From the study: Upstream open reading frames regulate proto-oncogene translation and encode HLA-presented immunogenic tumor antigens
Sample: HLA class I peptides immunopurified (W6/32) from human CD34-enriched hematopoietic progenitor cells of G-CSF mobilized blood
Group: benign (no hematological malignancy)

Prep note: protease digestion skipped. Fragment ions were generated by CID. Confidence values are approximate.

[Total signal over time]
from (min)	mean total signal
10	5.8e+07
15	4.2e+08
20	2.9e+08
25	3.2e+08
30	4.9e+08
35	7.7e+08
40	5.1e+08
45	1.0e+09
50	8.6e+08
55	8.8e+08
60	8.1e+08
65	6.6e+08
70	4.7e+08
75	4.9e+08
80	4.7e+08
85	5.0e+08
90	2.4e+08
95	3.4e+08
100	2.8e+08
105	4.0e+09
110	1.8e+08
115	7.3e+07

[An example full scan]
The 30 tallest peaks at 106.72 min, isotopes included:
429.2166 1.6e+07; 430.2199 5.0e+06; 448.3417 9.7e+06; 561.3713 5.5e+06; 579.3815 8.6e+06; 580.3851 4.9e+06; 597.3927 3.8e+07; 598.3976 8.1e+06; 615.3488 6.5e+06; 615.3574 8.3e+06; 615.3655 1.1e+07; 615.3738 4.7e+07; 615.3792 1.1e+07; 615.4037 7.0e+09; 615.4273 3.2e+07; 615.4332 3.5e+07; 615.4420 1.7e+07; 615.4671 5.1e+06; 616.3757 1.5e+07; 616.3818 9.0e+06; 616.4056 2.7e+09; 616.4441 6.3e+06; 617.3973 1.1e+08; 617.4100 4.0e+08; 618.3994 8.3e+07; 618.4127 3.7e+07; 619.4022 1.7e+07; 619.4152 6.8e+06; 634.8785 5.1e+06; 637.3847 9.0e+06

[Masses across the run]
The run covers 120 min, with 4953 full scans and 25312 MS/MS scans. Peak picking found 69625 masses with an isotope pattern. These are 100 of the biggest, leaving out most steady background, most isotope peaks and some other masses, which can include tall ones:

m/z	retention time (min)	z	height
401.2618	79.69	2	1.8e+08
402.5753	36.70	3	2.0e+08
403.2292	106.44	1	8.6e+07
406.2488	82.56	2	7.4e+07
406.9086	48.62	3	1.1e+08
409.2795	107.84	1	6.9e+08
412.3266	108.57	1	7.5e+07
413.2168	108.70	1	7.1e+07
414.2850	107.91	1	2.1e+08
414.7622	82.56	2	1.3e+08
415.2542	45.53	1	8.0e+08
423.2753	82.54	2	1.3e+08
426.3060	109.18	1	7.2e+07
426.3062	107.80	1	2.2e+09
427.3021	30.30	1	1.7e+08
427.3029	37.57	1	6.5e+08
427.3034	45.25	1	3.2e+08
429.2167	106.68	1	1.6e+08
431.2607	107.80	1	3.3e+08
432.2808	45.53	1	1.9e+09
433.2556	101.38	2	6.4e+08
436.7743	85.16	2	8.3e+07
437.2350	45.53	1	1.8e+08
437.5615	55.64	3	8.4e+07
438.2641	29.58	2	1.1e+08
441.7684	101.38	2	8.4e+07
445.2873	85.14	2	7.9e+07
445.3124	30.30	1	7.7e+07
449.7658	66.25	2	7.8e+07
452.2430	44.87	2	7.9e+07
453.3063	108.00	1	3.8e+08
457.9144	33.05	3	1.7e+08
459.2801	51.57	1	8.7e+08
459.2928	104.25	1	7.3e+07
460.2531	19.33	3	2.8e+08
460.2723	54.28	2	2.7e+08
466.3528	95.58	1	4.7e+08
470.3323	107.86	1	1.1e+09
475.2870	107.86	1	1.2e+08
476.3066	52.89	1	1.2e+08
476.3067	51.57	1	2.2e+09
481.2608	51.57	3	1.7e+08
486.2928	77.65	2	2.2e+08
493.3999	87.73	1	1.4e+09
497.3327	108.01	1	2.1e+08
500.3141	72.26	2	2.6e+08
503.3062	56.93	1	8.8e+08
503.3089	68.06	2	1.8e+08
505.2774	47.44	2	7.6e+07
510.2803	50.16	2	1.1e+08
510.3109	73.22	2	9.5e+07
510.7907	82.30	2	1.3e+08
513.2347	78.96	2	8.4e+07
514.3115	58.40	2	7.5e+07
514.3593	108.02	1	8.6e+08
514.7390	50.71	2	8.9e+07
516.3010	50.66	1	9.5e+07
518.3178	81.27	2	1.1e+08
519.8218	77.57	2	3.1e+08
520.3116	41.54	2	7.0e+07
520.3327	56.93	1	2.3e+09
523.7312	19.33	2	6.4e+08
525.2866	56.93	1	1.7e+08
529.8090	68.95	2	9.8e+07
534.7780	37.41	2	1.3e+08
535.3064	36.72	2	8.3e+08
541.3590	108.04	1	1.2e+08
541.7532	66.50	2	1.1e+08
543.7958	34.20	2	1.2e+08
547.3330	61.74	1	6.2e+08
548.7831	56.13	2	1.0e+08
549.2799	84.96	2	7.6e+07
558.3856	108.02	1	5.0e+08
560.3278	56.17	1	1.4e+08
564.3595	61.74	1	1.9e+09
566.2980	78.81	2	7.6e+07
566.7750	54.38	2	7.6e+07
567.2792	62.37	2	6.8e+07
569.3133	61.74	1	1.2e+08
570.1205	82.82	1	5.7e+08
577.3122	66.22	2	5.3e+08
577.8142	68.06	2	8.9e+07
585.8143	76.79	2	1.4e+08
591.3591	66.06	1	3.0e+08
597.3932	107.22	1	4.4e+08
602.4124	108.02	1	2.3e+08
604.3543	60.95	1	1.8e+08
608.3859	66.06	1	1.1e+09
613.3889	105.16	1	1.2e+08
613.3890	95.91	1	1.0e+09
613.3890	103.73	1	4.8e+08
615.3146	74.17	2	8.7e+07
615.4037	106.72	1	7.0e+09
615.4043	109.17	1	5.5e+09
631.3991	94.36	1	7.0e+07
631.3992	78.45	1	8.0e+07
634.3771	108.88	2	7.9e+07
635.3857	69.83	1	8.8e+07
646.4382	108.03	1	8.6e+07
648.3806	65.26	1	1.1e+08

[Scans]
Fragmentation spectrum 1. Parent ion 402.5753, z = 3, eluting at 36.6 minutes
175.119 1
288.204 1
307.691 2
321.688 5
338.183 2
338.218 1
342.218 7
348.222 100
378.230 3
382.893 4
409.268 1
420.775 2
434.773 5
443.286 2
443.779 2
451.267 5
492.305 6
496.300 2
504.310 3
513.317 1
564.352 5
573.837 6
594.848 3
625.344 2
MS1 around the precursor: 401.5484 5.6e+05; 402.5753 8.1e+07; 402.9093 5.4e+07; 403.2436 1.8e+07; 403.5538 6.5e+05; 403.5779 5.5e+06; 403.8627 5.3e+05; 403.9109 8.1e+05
Proposed sequence: RRLSELLRY, 99%
Protein: Heat shock protein HSP 90-beta (HSP90AB1, P08238)
Assigned peaks:
321.688: b5++
338.183: y2
378.230: b6++
409.268: b3-NH3
434.773: b7++
451.267: y3
496.300: b4-NH3
504.310: b8-NH3++
564.352: y4
625.344: b5-NH3

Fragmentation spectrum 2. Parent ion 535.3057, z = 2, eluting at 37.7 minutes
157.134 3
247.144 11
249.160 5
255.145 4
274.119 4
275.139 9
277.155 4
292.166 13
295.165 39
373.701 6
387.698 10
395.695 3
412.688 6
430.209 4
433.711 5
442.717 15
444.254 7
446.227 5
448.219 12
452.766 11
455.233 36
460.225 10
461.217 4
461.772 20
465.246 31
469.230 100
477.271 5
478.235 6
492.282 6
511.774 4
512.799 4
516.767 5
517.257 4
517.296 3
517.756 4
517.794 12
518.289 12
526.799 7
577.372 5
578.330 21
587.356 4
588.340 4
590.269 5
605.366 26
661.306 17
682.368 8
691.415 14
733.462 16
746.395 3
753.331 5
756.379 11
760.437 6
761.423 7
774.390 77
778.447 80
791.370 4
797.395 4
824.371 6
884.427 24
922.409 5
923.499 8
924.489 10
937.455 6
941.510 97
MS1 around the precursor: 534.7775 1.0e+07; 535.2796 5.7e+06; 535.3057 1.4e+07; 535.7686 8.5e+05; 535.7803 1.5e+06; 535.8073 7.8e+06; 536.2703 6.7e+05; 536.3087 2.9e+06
Proposed sequence: KYSLIKGNF, 99%
Protein: Protein S100-A8 (S100A8, P05109)
Assigned peaks:
275.139: b2-NH3
292.166: b2
444.254: b8-NH3++
448.219: y4-NH3
452.766: b8++
465.246: y4
477.271: int YSLI
492.282: b4
577.372: a5
578.330: y5
587.356: b5-H2O
588.340: b5-NH3
605.366: b5
691.415: y6
733.462: b6
760.437: y7-H2O
761.423: y7-NH3
778.447: y7
923.499: y8-H2O
924.489: y8-NH3
941.510: y8
Likely interfering peptide: ALSDHHIYL/2 at m/z 534.78, with y2 295.165, b6 661.306, y5 682.368, b7 774.390, y6 797.395, y7 884.427, b8 937.455

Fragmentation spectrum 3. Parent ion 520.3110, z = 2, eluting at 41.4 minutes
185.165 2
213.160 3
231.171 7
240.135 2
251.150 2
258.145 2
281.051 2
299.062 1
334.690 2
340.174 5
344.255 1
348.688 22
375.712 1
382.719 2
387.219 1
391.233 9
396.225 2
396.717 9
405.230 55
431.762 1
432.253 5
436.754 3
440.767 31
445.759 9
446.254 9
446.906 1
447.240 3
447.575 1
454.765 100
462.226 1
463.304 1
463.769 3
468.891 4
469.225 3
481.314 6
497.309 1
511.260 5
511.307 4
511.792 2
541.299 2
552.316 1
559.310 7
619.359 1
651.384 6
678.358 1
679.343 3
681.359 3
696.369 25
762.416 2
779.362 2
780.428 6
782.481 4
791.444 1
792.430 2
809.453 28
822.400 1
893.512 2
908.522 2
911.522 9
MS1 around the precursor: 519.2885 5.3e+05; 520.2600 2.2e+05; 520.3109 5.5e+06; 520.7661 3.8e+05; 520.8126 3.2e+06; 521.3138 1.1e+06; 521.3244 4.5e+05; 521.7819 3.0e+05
Proposed sequence: KESTLHLVL, 99%
Protein: Ubiquitin-ribosomal protein eS31 fusion protein (RPS27A, P62979) (or a close relative)
Assigned peaks:
213.160: y2-H2O
231.171: y2
240.135: b2-H2O
251.150: int LH
258.145: b2
340.174: b6-NH3++
344.255: y3
348.688: b6++
396.225: b7-H2O++
396.717: b7-NH3++
405.230: b7++
445.759: b8-H2O++
446.254: b8-NH3++
454.765: b8++
463.304: y4-H2O
481.314: y4
511.307: prec-H2O++
541.299: b5-H2O
559.310: b5
678.358: b6-H2O
679.343: b6-NH3
696.369: b6
782.481: y7
791.444: b7-H2O
792.430: b7-NH3
809.453: b7
893.512: y8-H2O
908.522: b8
911.522: y8

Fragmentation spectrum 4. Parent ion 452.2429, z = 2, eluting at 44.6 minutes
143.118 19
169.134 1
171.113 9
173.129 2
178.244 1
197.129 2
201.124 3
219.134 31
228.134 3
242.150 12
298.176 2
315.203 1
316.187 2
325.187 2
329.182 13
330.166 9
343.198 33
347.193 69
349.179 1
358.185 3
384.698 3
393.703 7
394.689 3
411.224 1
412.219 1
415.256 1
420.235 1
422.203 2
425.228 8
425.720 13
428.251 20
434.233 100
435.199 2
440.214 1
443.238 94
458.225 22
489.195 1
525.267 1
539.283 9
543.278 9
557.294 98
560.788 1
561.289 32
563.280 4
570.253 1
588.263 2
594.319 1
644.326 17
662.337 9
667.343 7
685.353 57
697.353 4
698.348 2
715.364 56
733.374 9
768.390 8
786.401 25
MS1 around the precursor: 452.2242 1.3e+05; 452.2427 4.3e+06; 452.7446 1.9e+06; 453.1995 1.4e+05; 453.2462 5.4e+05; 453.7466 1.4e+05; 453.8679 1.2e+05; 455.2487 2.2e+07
Proposed sequence: GLATDVQTV, 99%
Protein: Proteasome subunit beta type-3 (PSMB3, P49720)
Assigned peaks:
143.118: a2
171.113: b2
201.124: y2-H2O
219.134: y2
228.134: int VQ
242.150: b3
315.203: a4
325.187: b4-H2O
329.182: y3-H2O
330.166: y3-NH3
343.198: b4
347.193: y3
428.251: y4-H2O
440.214: b5-H2O
443.238: prec-H2O++
458.225: b5
539.283: b6-H2O
543.278: y5-H2O
557.294: b6
561.289: y5
644.326: y6-H2O
662.337: y6
667.343: b7-H2O
685.353: b7
715.364: y7-H2O
733.374: y7
768.390: b8-H2O
786.401: b8

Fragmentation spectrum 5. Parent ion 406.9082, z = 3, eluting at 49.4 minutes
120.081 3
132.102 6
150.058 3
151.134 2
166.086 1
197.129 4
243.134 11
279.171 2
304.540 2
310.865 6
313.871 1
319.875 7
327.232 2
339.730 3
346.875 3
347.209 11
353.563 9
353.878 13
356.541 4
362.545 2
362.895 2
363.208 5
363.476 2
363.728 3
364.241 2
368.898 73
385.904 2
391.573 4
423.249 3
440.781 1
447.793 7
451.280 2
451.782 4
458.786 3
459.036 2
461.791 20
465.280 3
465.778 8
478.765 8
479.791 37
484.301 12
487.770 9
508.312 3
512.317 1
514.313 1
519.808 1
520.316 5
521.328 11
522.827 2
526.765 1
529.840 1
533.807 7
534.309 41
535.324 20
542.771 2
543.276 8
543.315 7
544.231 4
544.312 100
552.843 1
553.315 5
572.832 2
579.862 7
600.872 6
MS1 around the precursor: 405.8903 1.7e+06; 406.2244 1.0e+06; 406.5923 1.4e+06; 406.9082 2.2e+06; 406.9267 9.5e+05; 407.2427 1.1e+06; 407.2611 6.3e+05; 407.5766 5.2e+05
Proposed sequence: RRFKWAIEL, 90%
Protein: ER membrane protein complex subunit 4 (EMC4, Q5J8M3)
Assigned peaks:
120.081: imm. F
132.102: y1
243.134: y2-H2O
423.249: b6++
479.791: b7++
544.312: b8++

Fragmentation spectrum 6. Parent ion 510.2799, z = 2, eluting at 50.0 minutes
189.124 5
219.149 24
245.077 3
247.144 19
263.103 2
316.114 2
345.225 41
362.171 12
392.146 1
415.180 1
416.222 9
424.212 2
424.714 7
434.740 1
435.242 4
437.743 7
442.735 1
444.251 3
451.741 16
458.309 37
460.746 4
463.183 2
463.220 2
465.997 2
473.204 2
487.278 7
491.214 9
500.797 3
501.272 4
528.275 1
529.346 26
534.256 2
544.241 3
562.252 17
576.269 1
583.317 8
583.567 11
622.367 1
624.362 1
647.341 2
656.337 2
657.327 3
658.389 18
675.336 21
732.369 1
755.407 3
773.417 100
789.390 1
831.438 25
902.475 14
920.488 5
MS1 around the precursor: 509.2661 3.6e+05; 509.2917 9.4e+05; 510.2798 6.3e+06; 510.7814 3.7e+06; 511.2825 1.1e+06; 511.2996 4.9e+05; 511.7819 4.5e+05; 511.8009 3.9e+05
Proposed sequence: VFDEAIRAV, 99%
Protein: Ras-related C3 botulinum toxin substrate 2 (RAC2, P15153) (or a close relative)
Assigned peaks:
189.124: y2
219.149: a2
245.077: int DE
247.144: b2
263.103: int FD
316.114: int DEA
345.225: y3
362.171: b3
392.146: int FDE
416.222: b7++
442.735: b8-H2O++
451.741: b8++
458.309: y4
460.746: y8++
463.183: int FDEA
463.220: a4
473.204: b4-H2O
491.214: b4
501.272: prec-H2O++
529.346: y5
534.256: a5
544.241: b5-H2O
562.252: b5
647.341: a6
657.327: b6-H2O
658.389: y6
675.336: b6
755.407: y7-H2O
773.417: y7
831.438: b7
902.475: b8
920.488: y8

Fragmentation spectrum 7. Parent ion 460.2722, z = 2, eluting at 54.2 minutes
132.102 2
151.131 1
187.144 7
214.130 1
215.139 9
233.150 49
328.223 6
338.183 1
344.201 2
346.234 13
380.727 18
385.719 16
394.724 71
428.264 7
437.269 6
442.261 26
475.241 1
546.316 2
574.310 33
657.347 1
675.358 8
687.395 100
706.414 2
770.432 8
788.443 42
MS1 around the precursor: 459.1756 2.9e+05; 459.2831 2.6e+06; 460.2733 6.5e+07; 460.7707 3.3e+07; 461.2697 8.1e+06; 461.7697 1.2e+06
Proposed sequence: GRFGGVITI, 99%
Protein: Aquaporin-9 (AQP9, O43315)
Assigned peaks:
132.102: y1
214.130: b2
215.139: y2-H2O
233.150: y2
328.223: y3-H2O
344.201: b7++
346.234: y3
385.719: b8-H2O++
394.724: b8++
475.241: b5
546.316: a6
574.310: b6
687.395: b7
706.414: y7
770.432: b8-H2O
788.443: b8

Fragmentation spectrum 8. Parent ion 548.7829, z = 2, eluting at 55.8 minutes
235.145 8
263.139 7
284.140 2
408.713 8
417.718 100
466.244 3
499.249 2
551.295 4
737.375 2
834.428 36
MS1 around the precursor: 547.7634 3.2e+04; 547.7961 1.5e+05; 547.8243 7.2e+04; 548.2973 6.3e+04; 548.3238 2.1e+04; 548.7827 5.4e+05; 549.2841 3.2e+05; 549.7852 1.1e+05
Proposed sequence: VYPWTQRF, 99%
Protein: Hemoglobin subunit beta (HBB, P68871) (or a close relative)
Assigned peaks:
235.145: a2
263.139: b2
284.140: int PW
408.713: y6-H2O++
417.718: y6++
466.244: b7++
499.249: y7++
551.295: y4
737.375: y5
834.428: y6

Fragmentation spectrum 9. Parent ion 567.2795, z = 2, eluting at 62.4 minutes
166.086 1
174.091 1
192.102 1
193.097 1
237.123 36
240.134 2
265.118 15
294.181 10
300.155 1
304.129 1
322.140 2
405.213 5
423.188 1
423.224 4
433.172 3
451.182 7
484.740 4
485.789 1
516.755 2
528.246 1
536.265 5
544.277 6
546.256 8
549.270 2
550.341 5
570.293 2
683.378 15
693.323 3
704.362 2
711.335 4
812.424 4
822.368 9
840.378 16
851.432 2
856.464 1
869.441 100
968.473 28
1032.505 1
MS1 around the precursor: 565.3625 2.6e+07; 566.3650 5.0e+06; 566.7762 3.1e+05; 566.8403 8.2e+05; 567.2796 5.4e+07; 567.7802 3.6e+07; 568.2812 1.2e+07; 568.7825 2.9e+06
Proposed sequence: TYGEIFEKF, 99%
Protein: NADH dehydrogenase [ubiquinone] 1 subunit C2 (NDUFC2, O95298)
Assigned peaks:
166.086: y1
237.123: a2
265.118: b2
294.181: y2
300.155: int GEI
304.129: b3-H2O
322.140: b3
405.213: y3-H2O
423.188: a4
423.224: y3
433.172: b4-H2O
451.182: b4
484.740: b8++
516.755: y8++
546.256: b5-H2O
570.293: y4
683.378: y5
693.323: b6-H2O
711.335: b6
812.424: y6
822.368: b7-H2O
840.378: b7
851.432: y7-H2O
869.441: y7
968.473: b8
1032.505: y8

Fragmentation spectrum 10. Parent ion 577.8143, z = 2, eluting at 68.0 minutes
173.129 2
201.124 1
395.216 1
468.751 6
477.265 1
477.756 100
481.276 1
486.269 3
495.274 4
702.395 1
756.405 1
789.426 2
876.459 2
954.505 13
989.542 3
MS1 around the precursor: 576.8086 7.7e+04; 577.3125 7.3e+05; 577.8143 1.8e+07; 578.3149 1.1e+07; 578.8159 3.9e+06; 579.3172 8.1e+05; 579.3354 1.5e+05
Proposed sequence: SLPTFRSSLF, 99%
Protein: Platelet glycoprotein Ib alpha chain (GP1BA, P07359)
Assigned peaks:
173.129: a2
201.124: b2
395.216: b7++
468.751: y8-H2O++
477.756: y8++
486.269: b9-H2O++
495.274: b9++
702.395: b6
756.405: y6
789.426: b7
876.459: b8
954.505: y8
989.542: b9

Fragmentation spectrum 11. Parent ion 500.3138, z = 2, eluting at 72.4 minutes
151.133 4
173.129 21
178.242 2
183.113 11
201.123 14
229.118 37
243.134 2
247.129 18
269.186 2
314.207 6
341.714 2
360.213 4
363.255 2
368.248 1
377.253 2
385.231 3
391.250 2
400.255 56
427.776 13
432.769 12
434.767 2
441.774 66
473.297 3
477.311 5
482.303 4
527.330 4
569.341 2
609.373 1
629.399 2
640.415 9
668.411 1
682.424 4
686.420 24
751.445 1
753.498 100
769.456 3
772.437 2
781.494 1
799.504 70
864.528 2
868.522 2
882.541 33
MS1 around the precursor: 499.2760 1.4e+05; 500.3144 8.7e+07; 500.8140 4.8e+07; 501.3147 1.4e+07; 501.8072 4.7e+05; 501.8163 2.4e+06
Proposed sequence: SIIGRLLEV, 99%
Protein: Serine/threonine-protein phosphatase PP1-alpha catalytic subunit (PPP1CA, P62136)
Assigned peaks:
173.129: a2
183.113: b2-H2O
201.123: b2
229.118: y2-H2O
243.134: int LE
247.129: y2
314.207: b3
360.213: y3
368.248: b7-H2O++
377.253: b7++
391.250: y7-H2O++
400.255: y7++
432.769: b8-H2O++
441.774: b8++
473.297: y4
527.330: b5
629.399: y5
640.415: b6
668.411: y6-H2O
686.420: y6
753.498: b7
781.494: y7-H2O
799.504: y7
864.528: b8-H2O
882.541: b8

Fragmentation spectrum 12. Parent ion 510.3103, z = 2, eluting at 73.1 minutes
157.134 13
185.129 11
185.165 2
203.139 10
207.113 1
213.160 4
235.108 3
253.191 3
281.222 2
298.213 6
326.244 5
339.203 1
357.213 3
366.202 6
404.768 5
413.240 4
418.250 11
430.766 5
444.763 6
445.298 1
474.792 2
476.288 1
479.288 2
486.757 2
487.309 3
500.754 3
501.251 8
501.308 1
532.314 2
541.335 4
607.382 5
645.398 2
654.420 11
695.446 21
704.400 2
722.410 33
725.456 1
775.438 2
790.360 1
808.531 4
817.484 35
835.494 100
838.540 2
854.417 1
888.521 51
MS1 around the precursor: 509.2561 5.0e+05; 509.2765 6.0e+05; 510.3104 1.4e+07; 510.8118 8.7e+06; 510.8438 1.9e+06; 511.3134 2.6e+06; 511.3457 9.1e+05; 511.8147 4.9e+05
Proposed sequence: ALLDKLYAL, 99%
Protein: U3 small nucleolar ribonucleoprotein protein IMP3 (IMP3, Q9NV31)
Assigned peaks:
157.134: a2
185.129: b2
203.139: y2
207.113: int YA-CO
235.108: int YA
298.213: b3
366.202: y3
413.240: b4
418.250: y7++
444.763: b8++
474.792: y8++
476.288: int KLYA
479.288: y4
501.308: prec-H2O++
541.335: b5
607.382: y5
654.420: b6
704.400: y6-H2O
722.410: y6
817.484: b7
835.494: y7
888.521: b8
Likely interfering peptide: VLIPKLPQL/2 at m/z 510.84, with b2 213.160, b3 326.244, y3 357.213, y6 695.446, y7 808.531

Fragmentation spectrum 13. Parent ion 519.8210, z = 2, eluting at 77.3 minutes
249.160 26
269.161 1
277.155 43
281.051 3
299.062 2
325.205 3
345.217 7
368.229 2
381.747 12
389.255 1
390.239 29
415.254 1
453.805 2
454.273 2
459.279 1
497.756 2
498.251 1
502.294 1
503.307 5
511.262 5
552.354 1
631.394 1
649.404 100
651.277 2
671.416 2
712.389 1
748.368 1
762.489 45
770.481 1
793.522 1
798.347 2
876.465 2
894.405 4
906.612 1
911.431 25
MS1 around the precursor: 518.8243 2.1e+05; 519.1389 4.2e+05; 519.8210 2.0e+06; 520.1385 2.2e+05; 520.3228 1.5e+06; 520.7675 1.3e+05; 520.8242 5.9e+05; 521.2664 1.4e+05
Proposed sequence: YLLPAIVHI, 99%
Protein: Probable ATP-dependent RNA helicase DDX5 (DDX5, P17844) (or a close relative)
Assigned peaks:
249.160: a2
269.161: y2
277.155: b2
325.205: y6++
368.229: y3
381.747: y7++
390.239: b3
454.273: b8++
552.354: y5
649.404: y6
671.416: b6
762.489: y7
770.481: b7

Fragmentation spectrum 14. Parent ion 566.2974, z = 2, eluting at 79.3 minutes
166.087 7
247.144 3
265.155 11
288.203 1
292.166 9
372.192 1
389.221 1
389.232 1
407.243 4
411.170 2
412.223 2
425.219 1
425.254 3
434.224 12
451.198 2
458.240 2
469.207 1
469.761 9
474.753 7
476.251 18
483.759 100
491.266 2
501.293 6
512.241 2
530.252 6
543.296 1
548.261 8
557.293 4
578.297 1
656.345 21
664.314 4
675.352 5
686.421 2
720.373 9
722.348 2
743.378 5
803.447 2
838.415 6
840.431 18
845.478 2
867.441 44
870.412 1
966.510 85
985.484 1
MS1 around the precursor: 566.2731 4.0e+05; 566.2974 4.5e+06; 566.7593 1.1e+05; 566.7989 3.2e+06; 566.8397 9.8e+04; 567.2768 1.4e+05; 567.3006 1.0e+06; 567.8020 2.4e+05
Proposed sequence: KYPSPFFVF, 99%
Protein: ATP-dependent RNA helicase A (DHX9, Q08211)
Assigned peaks:
166.087: y1
247.144: y2-H2O
265.155: y2
292.166: b2
372.192: b3-NH3
389.221: b3
412.223: y3
425.219: b7-H2O++
434.224: b7++
458.240: b4-H2O
474.753: b8-H2O++
476.251: b4
483.759: b8++
491.266: int PFFV
557.293: prec-H2O++
656.345: y5
675.352: int PSPFFV
720.373: b6
743.378: y6
840.431: y7
867.441: b7
966.510: b8
985.484: y8-H2O

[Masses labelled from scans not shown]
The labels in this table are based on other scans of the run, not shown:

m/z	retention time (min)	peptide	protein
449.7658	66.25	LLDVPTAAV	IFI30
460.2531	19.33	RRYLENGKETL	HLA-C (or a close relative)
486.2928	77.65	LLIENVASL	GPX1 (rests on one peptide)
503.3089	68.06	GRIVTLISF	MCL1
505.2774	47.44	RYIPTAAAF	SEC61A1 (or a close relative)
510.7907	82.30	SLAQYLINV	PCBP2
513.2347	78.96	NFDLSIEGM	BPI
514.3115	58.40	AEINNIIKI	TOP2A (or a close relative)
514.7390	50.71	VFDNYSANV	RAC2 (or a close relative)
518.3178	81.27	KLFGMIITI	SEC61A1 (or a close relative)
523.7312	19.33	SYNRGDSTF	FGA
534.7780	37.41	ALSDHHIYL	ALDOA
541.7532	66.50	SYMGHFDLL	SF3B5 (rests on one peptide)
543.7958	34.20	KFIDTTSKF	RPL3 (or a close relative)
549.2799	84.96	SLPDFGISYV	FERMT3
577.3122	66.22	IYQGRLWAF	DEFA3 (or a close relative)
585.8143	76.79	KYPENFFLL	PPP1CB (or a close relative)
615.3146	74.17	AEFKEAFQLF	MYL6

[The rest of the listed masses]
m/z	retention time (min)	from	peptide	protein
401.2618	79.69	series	probably a PEG-type polymer or detergent, in a series 44.026 Da apart in neutral mass	-
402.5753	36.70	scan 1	RRLSELLRY	HSP90AB1
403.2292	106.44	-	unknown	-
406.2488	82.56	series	probably a PEG-type polymer or detergent, in a series 44.026 Da apart in neutral mass	-
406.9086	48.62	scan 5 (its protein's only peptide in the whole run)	RRFKWAIEL	EMC4 (rests on one peptide)
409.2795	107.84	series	probably a PEG-type polymer or detergent, in a series 44.026 Da apart in neutral mass	-
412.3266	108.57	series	probably a PEG-type polymer or detergent, in a series 44.026 Da apart in neutral mass	-
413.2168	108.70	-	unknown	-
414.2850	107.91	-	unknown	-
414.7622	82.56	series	probably a PEG-type polymer or detergent, in a series 44.026 Da apart in neutral mass	-
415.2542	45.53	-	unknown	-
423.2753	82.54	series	probably a PEG-type polymer or detergent, in a series 44.026 Da apart in neutral mass	-
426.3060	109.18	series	probably a PEG-type polymer or detergent, in a series 44.026 Da apart in neutral mass	-
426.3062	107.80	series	probably a PEG-type polymer or detergent, in a series 44.026 Da apart in neutral mass	-
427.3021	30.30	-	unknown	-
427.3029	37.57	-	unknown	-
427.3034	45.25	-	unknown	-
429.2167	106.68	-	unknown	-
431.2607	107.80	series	probably a PEG-type polymer or detergent, in a series 44.026 Da apart in neutral mass	-
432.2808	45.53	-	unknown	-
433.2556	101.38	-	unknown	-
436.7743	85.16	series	probably a PEG-type polymer or detergent, in a series 44.026 Da apart in neutral mass	-
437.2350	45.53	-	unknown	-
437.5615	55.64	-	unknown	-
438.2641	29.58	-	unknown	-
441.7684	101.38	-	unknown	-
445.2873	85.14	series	probably a PEG-type polymer or detergent, in a series 44.026 Da apart in neutral mass	-
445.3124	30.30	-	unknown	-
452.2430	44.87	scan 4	GLATDVQTV	PSMB3
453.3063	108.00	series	probably a PEG-type polymer or detergent, in a series 44.026 Da apart in neutral mass	-
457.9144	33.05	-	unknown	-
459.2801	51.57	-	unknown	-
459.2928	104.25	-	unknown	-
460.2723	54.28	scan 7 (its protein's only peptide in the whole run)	GRFGGVITI	AQP9 (rests on one peptide)
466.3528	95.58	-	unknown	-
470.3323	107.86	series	probably a PEG-type polymer or detergent, in a series 44.026 Da apart in neutral mass	-
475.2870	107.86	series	probably a PEG-type polymer or detergent, in a series 44.026 Da apart in neutral mass	-
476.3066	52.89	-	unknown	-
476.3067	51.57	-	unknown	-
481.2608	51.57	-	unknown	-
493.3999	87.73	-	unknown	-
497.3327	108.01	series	probably a PEG-type polymer or detergent, in a series 44.026 Da apart in neutral mass	-
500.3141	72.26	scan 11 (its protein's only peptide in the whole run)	SIIGRLLEV	PPP1CA (rests on one peptide)
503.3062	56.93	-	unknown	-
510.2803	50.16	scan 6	VFDEAIRAV	RAC2 (or a close relative)
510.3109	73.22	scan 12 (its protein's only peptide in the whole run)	ALLDKLYAL	IMP3 (rests on one peptide)
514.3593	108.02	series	probably a PEG-type polymer or detergent, in a series 44.026 Da apart in neutral mass	-
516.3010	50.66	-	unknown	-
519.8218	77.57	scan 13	YLLPAIVHI	DDX5 (or a close relative)
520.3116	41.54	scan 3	KESTLHLVL	RPS27A (or a close relative)
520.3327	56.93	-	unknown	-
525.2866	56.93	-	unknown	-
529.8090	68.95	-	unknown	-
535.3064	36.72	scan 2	KYSLIKGNF	S100A8
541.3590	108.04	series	probably a PEG-type polymer or detergent, in a series 44.026 Da apart in neutral mass	-
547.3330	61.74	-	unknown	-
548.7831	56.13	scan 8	VYPWTQRF	HBB (or a close relative)
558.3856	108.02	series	probably a PEG-type polymer or detergent, in a series 44.026 Da apart in neutral mass	-
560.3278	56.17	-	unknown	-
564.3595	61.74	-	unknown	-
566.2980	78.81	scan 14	KYPSPFFVF	DHX9
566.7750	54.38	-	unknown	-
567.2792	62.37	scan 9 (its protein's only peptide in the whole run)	TYGEIFEKF	NDUFC2 (rests on one peptide)
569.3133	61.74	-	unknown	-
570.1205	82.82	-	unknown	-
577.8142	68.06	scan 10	SLPTFRSSLF	GP1BA
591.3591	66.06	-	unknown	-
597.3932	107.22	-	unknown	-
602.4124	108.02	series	probably a PEG-type polymer or detergent, in a series 44.026 Da apart in neutral mass	-
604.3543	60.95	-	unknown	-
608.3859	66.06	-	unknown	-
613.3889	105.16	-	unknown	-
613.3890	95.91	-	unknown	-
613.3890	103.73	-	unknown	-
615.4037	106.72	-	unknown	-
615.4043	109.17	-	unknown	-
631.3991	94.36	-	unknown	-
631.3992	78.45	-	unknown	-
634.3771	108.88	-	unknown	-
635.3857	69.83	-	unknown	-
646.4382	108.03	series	probably a PEG-type polymer or detergent, in a series 44.026 Da apart in neutral mass	-
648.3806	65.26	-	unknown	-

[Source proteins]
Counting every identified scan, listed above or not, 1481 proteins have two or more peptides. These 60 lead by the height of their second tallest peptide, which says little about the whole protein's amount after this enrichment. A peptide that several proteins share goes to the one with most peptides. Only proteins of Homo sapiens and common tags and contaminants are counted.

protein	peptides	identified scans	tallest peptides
Ras-related C3 botulinum toxin substrate 2 (RAC2, P15153)	12	36	1.1e+08 8.9e+07 1.5e+07
Protein transport protein Sec61 subunit alpha isoform 1 (SEC61A1, P61619)	6	36	1.1e+08 7.6e+07 2.6e+07
Fermitin family homolog 3 (FERMT3, Q86UX7)	6	20	7.6e+07 6.6e+07 3.6e+06
Tubulin beta chain (TUBB, P07437) (or a close relative)	25	88	6.9e+07 5.3e+07 4.8e+07
Ubiquitin-ribosomal protein eS31 fusion protein (RPS27A, P62979)	3	10	7.0e+07 5.0e+07 4.3e+05
Vimentin (VIM, P08670)	35	119	6.2e+07 4.7e+07 3.7e+07
Platelet glycoprotein Ib alpha chain (GP1BA, P07359)	8	21	8.9e+07 4.6e+07 3.3e+06
Tubulin alpha-1A chain (TUBA1A, Q71U36) (or a close relative)	17	42	4.8e+07 3.4e+07 1.1e+07
Dedicator of cytokinesis protein 2 (DOCK2, Q92608)	9	27	3.7e+07 3.4e+07 6.8e+06
Myosin light polypeptide 6 (MYL6, P60660)	4	17	8.7e+07 3.4e+07 9.0e+06
Histone H2A type 1-D (H2AC7, P20671) (or a close relative)	9	29	4.5e+07 3.3e+07 2.0e+07
Integrin beta-2 (ITGB2, P05107)	8	23	4.2e+07 3.2e+07 1.8e+07
Gamma-interferon-inducible lysosomal thiol reductase (IFI30, P13284)	3	20	7.8e+07 3.0e+07 1.4e+07
Plectin (PLEC, Q15149)	20	46	3.4e+07 2.9e+07 8.0e+06
Actin, cytoplasmic 1 (ACTB, P60709)	34	89	5.8e+07 2.6e+07 1.5e+07
Unconventional myosin-Ig (MYO1G, B0I1T2)	5	20	3.4e+07 2.5e+07 4.3e+06
Protein transport protein Sec23B (SEC23B, Q15437)	10	44	6.0e+07 2.4e+07 2.0e+07
Elongation factor 2 (EEF2, P13639)	9	29	3.2e+07 2.4e+07 1.7e+07
HLA class I histocompatibility antigen, alpha chain E (HLA-E, P13747)	7	35	3.0e+07 2.3e+07 2.1e+07
RAS guanyl-releasing protein 2 (RASGRP2, Q7LDG7)	5	22	6.3e+07 2.2e+07 4.6e+06
Heterogeneous nuclear ribonucleoproteins A2/B1 (HNRNPA2B1, P22626)	9	35	6.5e+07 2.0e+07 2.0e+07
Large ribosomal subunit protein eL13 (RPL13, P26373)	5	21	2.2e+07 2.0e+07 5.6e+06
DNA-directed RNA polymerase II subunit RPB1 (POLR2A, P24928)	7	17	2.0e+07 2.0e+07 9.7e+05
Delta(14)-sterol reductase LBR (LBR, Q14739)	6	14	2.2e+07 2.0e+07 3.4e+06
Pleckstrin (PLEK, P08567)	5	18	6.8e+07 1.9e+07 3.8e+06
Protein BTG1 (BTG1, P62324)	2	11	2.4e+07 1.9e+07
Protein C-ets-1 (ETS1, P14921)	2	11	2.6e+07 1.8e+07
Signal transducer and activator of transcription 3 (STAT3, P40763)	8	37	1.8e+07 1.7e+07 1.3e+07
Protein S100-A8 (S100A8, P05109)	8	35	8.3e+08 1.7e+07 1.4e+07
Bax inhibitor 1 (TMBIM6, P55061)	5	29	6.3e+07 1.6e+07 4.7e+06
S-adenosylmethionine synthase isoform type-2 (MAT2A, P31153)	4	15	3.8e+07 1.6e+07 7.2e+05
Histone H3.2 (H3C15, Q71DI3) (or a close relative)	13	31	1.6e+07 1.5e+07 6.0e+06
Coagulation factor XIII A chain (F13A1, P00488)	3	14	2.2e+07 1.5e+07 8.3e+05
Large ribosomal subunit protein uL1 (RPL10A, P62906)	4	11	1.6e+07 1.5e+07 3.1e+06
Cyclin-I (CCNI, Q14094)	3	8	3.8e+07 1.5e+07 1.3e+06
DNA topoisomerase 2-alpha (TOP2A, P11388)	10	34	7.5e+07 1.4e+07 9.1e+06
SUN domain-containing protein 2 (SUN2, Q9UH99)	13	27	2.7e+07 1.4e+07 6.1e+06
Filamin-A (FLNA, P21333)	10	26	2.9e+07 1.4e+07 5.1e+06
Friend leukemia integration 1 transcription factor (FLI1, Q01543)	6	20	2.5e+07 1.4e+07 1.2e+07
Ras GTPase-activating protein-binding protein 1 (G3BP1, Q13283)	5	17	5.4e+07 1.4e+07 9.6e+06
Neutrophil collagenase (MMP8, P22894)	11	28	2.2e+07 1.3e+07 5.7e+06
Translocating chain-associated membrane protein 1 (TRAM1, Q15629)	6	28	2.0e+07 1.3e+07 9.2e+06
General transcription factor II-I (GTF2I, P78347)	6	15	1.6e+07 1.3e+07 2.8e+06
Large ribosomal subunit protein uL29 (RPL35, P42766)	2	15	4.3e+07 1.3e+07
Poly(rC)-binding protein 1 (PCBP1, Q15365)	5	14	3.9e+07 1.3e+07 2.6e+06
Heat shock protein HSP 90-alpha (HSP90AA1, P07900)	7	11	1.7e+07 1.3e+07 1.9e+06
Ras-related protein Rab-7a (RAB7A, P51149)	3	11	3.0e+07 1.3e+07 2.8e+06
Caprin-1 (CAPRIN1, Q14444)	5	10	1.3e+07 1.3e+07 1.5e+06
ORM1-like protein 3 (ORMDL3, Q8N138)	3	9	3.8e+07 1.3e+07 0
ATP-dependent RNA helicase DDX39A (DDX39A, O00148)	11	36	3.2e+07 1.2e+07 8.7e+06
Pre-mRNA-processing-splicing factor 8 (PRPF8, Q6P2Q9)	17	31	2.0e+07 1.2e+07 1.0e+07
Small ribosomal subunit protein eS4, X isoform (RPS4X, P62701)	7	20	1.3e+07 1.2e+07 8.9e+06
Neutrophil defensin 3 (DEFA3, P59666) (or a close relative)	14	58	5.3e+08 1.1e+07 9.5e+06
Dedicator of cytokinesis protein 8 (DOCK8, Q8NF50)	11	39	1.2e+07 1.1e+07 9.5e+06
Talin-1 (TLN1, Q9Y490)	17	35	8.0e+07 1.1e+07 8.1e+06
Large ribosomal subunit protein uL2 (RPL8, P62917)	6	18	1.1e+07 1.1e+07 2.5e+06
Pre-B-cell leukemia transcription factor-interacting protein 1 (PBXIP1, Q96AQ6)	4	10	2.1e+07 1.1e+07 1.6e+06
Serpin B10 (SERPINB10, P48595)	2	9	1.2e+07 1.1e+07
Regulator of G-protein signaling 10 (RGS10, O43665)	3	6	1.6e+07 1.1e+07 1.3e+06
Clathrin heavy chain 1 (CLTC, Q00610)	10	34	1.9e+07 1.0e+07 7.4e+06